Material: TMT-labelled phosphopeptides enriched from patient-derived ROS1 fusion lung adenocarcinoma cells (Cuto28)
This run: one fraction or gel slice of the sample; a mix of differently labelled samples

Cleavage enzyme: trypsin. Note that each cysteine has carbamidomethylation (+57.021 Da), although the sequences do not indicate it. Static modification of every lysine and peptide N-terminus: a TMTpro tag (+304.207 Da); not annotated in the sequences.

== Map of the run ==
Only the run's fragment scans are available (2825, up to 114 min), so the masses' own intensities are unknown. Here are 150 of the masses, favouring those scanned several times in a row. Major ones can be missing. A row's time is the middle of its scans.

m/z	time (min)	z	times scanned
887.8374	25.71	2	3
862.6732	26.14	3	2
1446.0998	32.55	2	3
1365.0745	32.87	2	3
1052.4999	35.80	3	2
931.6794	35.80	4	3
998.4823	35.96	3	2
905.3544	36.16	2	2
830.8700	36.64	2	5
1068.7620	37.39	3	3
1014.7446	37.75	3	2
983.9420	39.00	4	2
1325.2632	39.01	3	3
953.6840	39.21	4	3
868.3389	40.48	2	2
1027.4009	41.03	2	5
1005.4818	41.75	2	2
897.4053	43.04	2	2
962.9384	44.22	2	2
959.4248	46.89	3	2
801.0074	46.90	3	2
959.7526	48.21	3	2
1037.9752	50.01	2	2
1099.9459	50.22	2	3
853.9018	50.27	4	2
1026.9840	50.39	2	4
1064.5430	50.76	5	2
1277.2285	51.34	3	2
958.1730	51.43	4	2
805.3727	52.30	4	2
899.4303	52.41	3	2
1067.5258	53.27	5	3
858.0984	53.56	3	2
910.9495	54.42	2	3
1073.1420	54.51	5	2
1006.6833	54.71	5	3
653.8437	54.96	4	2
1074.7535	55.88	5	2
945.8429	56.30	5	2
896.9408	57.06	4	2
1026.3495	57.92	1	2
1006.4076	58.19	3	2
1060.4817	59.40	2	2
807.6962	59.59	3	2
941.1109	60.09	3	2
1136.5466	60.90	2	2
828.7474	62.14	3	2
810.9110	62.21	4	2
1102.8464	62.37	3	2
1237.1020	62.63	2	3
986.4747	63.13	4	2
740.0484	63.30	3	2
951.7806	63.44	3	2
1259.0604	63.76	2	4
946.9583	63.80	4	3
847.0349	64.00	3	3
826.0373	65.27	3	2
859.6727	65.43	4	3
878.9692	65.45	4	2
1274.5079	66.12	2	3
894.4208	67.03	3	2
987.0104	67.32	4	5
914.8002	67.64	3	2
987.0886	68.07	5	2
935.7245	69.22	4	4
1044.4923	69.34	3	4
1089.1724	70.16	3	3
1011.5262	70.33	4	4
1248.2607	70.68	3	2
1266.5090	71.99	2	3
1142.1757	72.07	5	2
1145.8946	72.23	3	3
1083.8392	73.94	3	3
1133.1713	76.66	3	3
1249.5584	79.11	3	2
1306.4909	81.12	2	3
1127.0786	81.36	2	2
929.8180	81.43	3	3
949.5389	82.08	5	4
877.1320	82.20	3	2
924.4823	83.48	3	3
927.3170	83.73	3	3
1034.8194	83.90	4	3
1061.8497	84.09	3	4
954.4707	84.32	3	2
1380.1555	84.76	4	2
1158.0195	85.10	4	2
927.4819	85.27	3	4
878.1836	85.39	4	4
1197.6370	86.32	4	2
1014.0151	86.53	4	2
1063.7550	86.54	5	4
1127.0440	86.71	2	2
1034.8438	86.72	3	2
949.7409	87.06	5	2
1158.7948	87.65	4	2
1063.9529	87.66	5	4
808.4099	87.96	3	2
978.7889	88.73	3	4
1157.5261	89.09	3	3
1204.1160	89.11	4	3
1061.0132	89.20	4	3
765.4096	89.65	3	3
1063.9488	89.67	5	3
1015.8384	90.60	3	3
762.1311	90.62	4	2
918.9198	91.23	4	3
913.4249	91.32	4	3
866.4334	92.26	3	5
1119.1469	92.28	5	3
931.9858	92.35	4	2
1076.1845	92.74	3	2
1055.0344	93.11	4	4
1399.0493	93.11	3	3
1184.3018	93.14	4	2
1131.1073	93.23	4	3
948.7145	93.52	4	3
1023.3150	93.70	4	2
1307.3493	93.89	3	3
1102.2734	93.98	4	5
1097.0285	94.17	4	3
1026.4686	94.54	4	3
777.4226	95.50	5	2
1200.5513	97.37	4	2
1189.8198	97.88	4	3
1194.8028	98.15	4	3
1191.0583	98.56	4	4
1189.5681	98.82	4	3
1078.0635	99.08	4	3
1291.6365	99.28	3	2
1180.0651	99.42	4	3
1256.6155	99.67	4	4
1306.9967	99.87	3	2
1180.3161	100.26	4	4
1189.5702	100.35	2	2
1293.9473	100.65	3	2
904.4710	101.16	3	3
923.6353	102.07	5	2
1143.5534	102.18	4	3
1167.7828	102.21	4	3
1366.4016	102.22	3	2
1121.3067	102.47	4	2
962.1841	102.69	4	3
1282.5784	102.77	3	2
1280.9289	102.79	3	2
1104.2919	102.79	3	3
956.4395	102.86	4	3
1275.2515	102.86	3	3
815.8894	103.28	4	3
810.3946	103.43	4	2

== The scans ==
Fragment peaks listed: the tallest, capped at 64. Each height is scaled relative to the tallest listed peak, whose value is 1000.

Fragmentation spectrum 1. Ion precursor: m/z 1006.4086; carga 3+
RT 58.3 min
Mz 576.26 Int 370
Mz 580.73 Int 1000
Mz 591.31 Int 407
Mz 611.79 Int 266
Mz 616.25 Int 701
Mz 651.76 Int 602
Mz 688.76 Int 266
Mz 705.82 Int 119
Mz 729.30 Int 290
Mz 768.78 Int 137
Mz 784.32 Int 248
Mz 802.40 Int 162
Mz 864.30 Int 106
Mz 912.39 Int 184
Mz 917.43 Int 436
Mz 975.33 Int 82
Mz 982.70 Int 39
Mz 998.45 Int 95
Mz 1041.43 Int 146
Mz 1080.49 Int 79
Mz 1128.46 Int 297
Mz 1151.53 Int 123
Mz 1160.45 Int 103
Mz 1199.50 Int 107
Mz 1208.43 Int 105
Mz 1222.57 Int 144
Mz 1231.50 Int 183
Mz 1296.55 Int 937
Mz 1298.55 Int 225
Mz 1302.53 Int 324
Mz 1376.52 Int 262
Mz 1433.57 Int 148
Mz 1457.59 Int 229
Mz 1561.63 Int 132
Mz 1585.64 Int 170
Proposed peptide: DGGGPGGDY(ph)AAMGACPASEQGYEEMR (very likely, 95%)
Protein: Receptor tyrosine-protein kinase erbB-3 (ERBB3, P21860)
Peak labels:
912.39 y7
1041.43 y8
1128.46 y9
1199.50 y10
1296.55 y11
591.31 b4
802.40 b7
917.43 b8
1160.45 b9
1231.50 b10
1302.53 b11
1433.57 b12
1561.63 b14

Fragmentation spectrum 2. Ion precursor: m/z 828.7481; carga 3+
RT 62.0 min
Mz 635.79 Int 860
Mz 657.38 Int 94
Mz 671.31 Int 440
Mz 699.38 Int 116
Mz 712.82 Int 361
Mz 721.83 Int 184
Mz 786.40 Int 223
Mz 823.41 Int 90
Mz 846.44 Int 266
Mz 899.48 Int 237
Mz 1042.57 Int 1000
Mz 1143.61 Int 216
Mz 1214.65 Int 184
Proposed peptide: HSQELQY(ph)ATPVFQEVAPR (very likely, 90%)
Protein: Allergin-1 (MILR1, Q7Z6M3)
Peak labels:
699.38 y6
846.44 y7
1042.57 y9
1143.61 y10
1214.65 y11
786.40 b4
899.48 b5
635.79 b7++
671.31 b8++
721.83 b9++
712.82 b9-H2O++

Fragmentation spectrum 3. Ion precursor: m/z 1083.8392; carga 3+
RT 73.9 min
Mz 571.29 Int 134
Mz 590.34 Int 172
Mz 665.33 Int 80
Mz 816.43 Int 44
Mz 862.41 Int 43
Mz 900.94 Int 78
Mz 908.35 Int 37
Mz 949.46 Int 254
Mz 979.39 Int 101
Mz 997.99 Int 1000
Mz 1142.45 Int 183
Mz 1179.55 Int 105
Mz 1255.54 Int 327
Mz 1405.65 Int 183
Proposed peptide: GGMDY(ph)AYIPPPGLQPEPGYGYAPNQGR (very likely, 90%)
Protein: Lipoma-preferred partner (LPP, Q93052)
Peak labels:
571.29 y5
862.41 y8
1179.55 y11
1405.65 y13
900.94 y17++
949.46 y18++
997.99 y19++
665.33 b4
908.35 b5
979.39 b6
1142.45 b7
1255.54 b8

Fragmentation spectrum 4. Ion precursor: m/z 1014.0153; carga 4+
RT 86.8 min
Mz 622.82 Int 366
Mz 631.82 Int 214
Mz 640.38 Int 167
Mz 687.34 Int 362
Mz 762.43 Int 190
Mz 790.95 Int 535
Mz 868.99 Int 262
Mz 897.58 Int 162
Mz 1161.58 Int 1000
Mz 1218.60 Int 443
Proposed peptide: APPCSGSSITEIINPNY(ph)MGVGPFGPPMPLHVK (toss-up, 55%)
Protein: Phosphatidylinositol 3,4,5-trisphosphate 5-phosphatase 1 (INPP5D, Q92835), if the peptide is right
Peak labels:
897.58 y5
640.38 y9++
762.43 y11++
790.95 y12++
868.99 y14++
1218.60 y19++
1161.58 b9

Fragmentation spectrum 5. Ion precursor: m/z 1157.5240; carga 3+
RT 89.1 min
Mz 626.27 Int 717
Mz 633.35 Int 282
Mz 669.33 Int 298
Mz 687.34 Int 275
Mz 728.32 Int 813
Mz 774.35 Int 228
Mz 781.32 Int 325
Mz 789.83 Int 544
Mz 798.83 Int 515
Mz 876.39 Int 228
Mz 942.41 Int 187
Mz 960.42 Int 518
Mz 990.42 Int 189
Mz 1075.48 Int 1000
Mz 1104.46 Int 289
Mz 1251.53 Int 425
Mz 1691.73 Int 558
Proposed peptide: EAQY(ph)NNFSGNSLPEYPTVPSYPGSGQWP (very likely, 90%)
Protein: Secretory carrier-associated membrane protein 4 (SCAMP4, Q969E2)
Peak labels:
728.32 y7
1075.48 y10
633.35 b3
876.39 b4
990.42 b5
1104.46 b6
1251.53 b7
960.42 y9-H2O
1691.73 b12-H2O

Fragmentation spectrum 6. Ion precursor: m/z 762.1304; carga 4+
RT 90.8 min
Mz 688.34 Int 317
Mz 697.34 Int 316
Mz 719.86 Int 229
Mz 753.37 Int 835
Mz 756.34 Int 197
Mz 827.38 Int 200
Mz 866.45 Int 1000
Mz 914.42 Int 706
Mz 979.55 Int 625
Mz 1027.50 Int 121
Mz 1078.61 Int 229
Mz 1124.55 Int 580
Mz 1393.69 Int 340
Proposed peptide: EFGDLLVDNMDVPATPLSAY(ph)QIPR (very likely, 90%)
Protein: GRB2-associated-binding protein 2 (GAB2, Q9UQC2)
Peak labels:
756.34 y5
827.38 y6
914.42 y7
1027.50 y8
1124.55 y9
1393.69 y12
697.34 y12++
753.37 b4
866.45 b5
979.55 b6
1078.61 b7
688.34 y12-H2O++

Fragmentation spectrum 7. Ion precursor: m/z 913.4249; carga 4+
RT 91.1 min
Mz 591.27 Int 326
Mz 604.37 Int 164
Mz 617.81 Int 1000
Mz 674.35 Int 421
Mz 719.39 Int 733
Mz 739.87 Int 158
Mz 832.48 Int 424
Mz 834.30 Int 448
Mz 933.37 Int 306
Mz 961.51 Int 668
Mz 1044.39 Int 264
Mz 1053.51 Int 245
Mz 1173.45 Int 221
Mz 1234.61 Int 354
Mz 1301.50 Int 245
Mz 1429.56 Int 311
Proposed peptide: VAEDLESEGLMAEEVQAVQQQEVY(ph)GMMPR (very likely, 90%)
Protein: Spectrin alpha chain, non-erythrocytic 1 (SPTAN1, Q13813)
Peak labels:
591.27 y5
834.30 y6
933.37 y7
604.37 b3
719.39 b4
832.48 b5
961.51 b6
1234.61 b9
1044.39 y8-H2O
1173.45 y9-NH3
1301.50 y10-NH3
1429.56 y11-NH3

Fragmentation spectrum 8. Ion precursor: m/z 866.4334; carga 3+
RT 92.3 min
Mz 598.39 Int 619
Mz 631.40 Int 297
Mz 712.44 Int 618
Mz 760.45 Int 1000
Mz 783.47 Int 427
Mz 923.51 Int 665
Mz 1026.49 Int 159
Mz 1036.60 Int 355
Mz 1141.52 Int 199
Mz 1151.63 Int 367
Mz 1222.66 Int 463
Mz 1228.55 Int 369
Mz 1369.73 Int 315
Proposed peptide: VVQEYIDAFSDY(ph)ANFK (near certain, 99%)
Protein: Receptor-type tyrosine-protein phosphatase alpha (PTPRA, P18433)
Peak labels:
598.39 y2
783.47 y4
1026.49 y5
1141.52 y6
1228.55 y7
760.45 b4
923.51 b5
1036.60 b6
1151.63 b7
1222.66 b8
1369.73 b9

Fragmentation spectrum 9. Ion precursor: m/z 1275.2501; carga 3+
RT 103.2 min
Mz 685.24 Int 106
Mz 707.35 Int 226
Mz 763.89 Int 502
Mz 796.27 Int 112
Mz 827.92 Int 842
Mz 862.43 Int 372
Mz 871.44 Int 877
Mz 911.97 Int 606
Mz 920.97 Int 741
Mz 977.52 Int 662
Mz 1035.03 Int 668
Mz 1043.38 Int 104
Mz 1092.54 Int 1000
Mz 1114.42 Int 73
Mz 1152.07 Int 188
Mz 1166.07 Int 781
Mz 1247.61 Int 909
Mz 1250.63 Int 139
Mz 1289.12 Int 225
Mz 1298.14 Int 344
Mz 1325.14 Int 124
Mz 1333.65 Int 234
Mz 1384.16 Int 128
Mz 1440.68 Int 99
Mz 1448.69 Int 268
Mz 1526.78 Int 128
Proposed peptide: AEERPTFDYLQSVLDDFYTATEGQY(ph)QQQP (near certain, 99%)
Protein: Tyrosine-protein kinase Lyn (LYN, P07948)
Peak labels:
1250.63 b8
707.35 b9++
1526.78 b10
763.89 b10++
827.92 b11++
871.44 b12++
920.97 b13++
977.52 b14++
1035.03 b15++
1092.54 b16++
1166.07 b17++
1247.61 b18++
1298.14 b19++
1333.65 b20++
1384.16 b21++
1448.69 b22++
862.43 b12-H2O++
911.97 b13-H2O++
1289.12 b19-H2O++
1325.14 b20-NH3++

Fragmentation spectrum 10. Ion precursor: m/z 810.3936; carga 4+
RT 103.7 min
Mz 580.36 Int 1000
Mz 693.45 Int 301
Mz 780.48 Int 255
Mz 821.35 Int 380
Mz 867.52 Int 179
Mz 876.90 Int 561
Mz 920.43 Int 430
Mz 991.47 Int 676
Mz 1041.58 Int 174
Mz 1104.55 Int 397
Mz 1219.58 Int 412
Proposed peptide: LCY(ph)VALDFEQEMATAASSSSLEK (very likely, 90%)
Protein: Actin, cytoplasmic 2 (ACTG1, P63261) (or a close relative)
Peak labels:
580.36 y2
693.45 y3
780.48 y4
867.52 y5
1041.58 y7
920.43 b4
991.47 b5
1104.55 b6
1219.58 b7

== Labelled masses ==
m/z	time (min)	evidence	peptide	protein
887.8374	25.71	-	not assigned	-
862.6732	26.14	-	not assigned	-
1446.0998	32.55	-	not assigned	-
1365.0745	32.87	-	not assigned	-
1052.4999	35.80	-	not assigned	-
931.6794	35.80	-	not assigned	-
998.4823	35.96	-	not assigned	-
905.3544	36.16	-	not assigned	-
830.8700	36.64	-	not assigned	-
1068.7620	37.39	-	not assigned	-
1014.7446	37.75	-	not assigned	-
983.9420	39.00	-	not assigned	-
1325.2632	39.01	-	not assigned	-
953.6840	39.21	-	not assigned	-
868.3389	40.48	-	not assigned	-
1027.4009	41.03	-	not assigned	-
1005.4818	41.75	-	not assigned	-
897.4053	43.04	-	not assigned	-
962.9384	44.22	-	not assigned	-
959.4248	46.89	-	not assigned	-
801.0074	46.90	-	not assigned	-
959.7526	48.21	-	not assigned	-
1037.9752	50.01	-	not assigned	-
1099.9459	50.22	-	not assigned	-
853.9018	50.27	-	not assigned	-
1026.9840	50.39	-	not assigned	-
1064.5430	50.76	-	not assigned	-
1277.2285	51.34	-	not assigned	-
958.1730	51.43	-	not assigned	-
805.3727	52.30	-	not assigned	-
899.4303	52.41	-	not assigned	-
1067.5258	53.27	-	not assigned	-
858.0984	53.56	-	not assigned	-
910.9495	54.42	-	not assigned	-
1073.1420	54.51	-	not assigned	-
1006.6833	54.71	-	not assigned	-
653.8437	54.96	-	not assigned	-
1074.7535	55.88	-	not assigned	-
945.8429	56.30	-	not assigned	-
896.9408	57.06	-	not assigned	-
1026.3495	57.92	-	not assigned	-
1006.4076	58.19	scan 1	DGGGPGGDY(ph)AAMGACPASEQGYEEMR	ERBB3
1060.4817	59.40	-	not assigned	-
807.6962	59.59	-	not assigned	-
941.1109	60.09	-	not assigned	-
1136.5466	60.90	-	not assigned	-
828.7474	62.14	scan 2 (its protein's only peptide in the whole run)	HSQELQY(ph)ATPVFQEVAPR	MILR1 (rests on one peptide)
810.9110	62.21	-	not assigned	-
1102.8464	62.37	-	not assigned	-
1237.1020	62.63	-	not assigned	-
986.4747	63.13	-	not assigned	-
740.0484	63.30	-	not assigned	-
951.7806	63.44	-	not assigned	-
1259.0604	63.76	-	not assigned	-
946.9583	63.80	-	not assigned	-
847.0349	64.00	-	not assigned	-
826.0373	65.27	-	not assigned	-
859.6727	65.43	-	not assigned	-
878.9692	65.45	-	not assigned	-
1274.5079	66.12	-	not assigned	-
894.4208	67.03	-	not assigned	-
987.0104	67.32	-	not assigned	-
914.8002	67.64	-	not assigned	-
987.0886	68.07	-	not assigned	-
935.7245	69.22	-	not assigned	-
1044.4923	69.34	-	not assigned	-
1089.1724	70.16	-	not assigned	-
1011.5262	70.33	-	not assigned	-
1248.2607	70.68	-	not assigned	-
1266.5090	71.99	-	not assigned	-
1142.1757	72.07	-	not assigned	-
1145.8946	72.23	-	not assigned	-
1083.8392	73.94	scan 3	GGMDY(ph)AYIPPPGLQPEPGYGYAPNQGR	LPP
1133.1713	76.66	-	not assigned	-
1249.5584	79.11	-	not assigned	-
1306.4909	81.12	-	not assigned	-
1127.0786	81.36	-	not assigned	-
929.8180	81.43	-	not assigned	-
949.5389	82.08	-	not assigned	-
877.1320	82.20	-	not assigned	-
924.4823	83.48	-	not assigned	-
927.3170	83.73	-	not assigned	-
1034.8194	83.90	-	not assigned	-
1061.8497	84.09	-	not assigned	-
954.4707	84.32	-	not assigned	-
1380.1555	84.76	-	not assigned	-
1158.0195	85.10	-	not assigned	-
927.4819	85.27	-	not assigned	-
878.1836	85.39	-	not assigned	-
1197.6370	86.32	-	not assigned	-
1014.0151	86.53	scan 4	APPCSGSSITEIINPNY(ph)MGVGPFGPPMPLHVK (uncertain)	INPP5D, if the peptide is right
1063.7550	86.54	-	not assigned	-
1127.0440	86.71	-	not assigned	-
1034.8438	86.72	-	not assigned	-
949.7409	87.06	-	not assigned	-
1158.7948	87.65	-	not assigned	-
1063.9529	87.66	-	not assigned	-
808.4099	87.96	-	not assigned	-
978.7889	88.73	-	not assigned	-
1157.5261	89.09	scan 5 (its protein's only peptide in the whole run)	EAQY(ph)NNFSGNSLPEYPTVPSYPGSGQWP	SCAMP4 (rests on one peptide)
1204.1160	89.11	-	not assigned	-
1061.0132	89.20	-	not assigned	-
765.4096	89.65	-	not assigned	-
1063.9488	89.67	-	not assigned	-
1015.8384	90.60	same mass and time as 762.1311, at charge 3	EFGDLLVDNMDVPATPLSAY(ph)QIPR	GAB2
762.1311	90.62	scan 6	EFGDLLVDNMDVPATPLSAY(ph)QIPR	GAB2
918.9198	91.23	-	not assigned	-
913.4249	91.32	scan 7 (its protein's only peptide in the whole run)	VAEDLESEGLMAEEVQAVQQQEVY(ph)GMMPR	SPTAN1 (rests on one peptide)
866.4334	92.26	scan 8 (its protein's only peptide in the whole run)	VVQEYIDAFSDY(ph)ANFK	PTPRA (rests on one peptide)
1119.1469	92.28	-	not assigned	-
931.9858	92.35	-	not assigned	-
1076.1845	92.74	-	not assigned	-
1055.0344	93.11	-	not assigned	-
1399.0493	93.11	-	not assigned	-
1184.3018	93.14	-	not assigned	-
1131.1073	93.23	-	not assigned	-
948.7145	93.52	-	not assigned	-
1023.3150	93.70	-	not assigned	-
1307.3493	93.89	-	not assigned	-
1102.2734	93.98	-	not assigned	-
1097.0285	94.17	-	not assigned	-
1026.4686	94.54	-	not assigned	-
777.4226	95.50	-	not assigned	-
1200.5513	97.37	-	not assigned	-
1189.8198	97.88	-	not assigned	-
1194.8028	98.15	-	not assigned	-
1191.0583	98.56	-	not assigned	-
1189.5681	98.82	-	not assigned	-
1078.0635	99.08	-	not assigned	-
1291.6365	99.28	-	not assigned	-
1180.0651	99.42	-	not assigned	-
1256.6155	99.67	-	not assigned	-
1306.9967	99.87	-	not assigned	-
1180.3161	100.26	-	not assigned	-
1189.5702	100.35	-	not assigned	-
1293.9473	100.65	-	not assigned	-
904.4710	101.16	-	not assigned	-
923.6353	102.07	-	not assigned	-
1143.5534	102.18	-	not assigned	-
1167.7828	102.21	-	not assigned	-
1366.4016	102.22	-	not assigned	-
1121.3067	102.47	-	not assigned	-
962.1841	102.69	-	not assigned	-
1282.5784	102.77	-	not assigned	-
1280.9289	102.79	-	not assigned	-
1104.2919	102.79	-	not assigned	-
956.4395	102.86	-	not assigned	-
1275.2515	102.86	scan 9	AEERPTFDYLQSVLDDFYTATEGQY(ph)QQQP	LYN
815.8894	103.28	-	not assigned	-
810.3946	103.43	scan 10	LCY(ph)VALDFEQEMATAASSSSLEK	ACTG1 (or a close relative)

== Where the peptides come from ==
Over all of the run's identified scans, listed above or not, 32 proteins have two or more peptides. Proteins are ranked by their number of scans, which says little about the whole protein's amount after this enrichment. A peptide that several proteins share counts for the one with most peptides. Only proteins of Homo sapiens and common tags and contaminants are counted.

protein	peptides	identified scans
Catenin delta-1 (CTNND1, O60716)	6	36
Proto-oncogene tyrosine-protein kinase ROS (ROS1, P08922)	6	10
Actin, cytoplasmic 2 (ACTG1, P63261) (or a close relative)	3	8
Tyrosine-protein kinase Lyn (LYN, P07948)	3	8
Lipoma-preferred partner (LPP, Q93052)	2	8
GRB2-associated-binding protein 2 (GAB2, Q9UQC2)	3	6
Src substrate cortactin (CTTN, Q14247)	3	6
Isoform 2 of Plakophilin-4 (PKP4, Q99569-2)	4	5
Desmoglein-2 (DSG2, Q14126)	3	5
Ephrin-B1 (EFNB1, P98172)	2	5
Protein kinase C delta type (PRKCD, Q05655)	2	5
Discoidin, CUB and LCCL domain-containing protein 2 (DCBLD2, Q96PD2)	2	5
Neuroblast differentiation-associated protein AHNAK (AHNAK, Q09666)	2	4
Occludin (OCLN, Q16625)	2	4
Receptor tyrosine-protein kinase erbB-3 (ERBB3, P21860)	2	4
Tyrosine-protein phosphatase non-receptor type 11 (PTPN11, Q06124)	3	3
Flotillin-1 (FLOT1, O75955)	2	3
Protein PALS1 (PALS1, Q8N3R9)	2	3
Arf-GAP domain and FG repeat-containing protein 1 (AGFG1, P52594)	2	3
Protein CDV3 homolog (CDV3, Q9UKY7)	2	3
Phosphatidylinositol 3,4,5-trisphosphate 5-phosphatase 1 (INPP5D, Q92835)	2	3
Phosphoprotein associated with glycosphingolipid-enriched microdomains 1 (PAG1, Q9NWQ8)	2	3
Rho guanine nucleotide exchange factor 5 (ARHGEF5, Q12774)	2	3
Septin-9 (SEPTIN9, Q9UHD8)	2	3
SHC-transforming protein 1 (SHC1, P29353)	2	2
Arf-GAP with Rho-GAP domain, ANK repeat and PH domain-containing protein 2 (ARAP2, Q8WZ64)	2	2
DAZ-associated protein 2 (DAZAP2, Q15038)	2	2
Integrin beta-4 (ITGB4, P16144)	2	2
Pyruvate kinase PKM (PKM, P14618)	2	2
Receptor tyrosine-protein kinase erbB-2 (ERBB2, P04626)	2	2
Tyrosine-protein kinase FRK (FRK, P42685)	2	2
Isoform 3 of Abl interactor 1 (ABI1, Q8IZP0-3)	2	2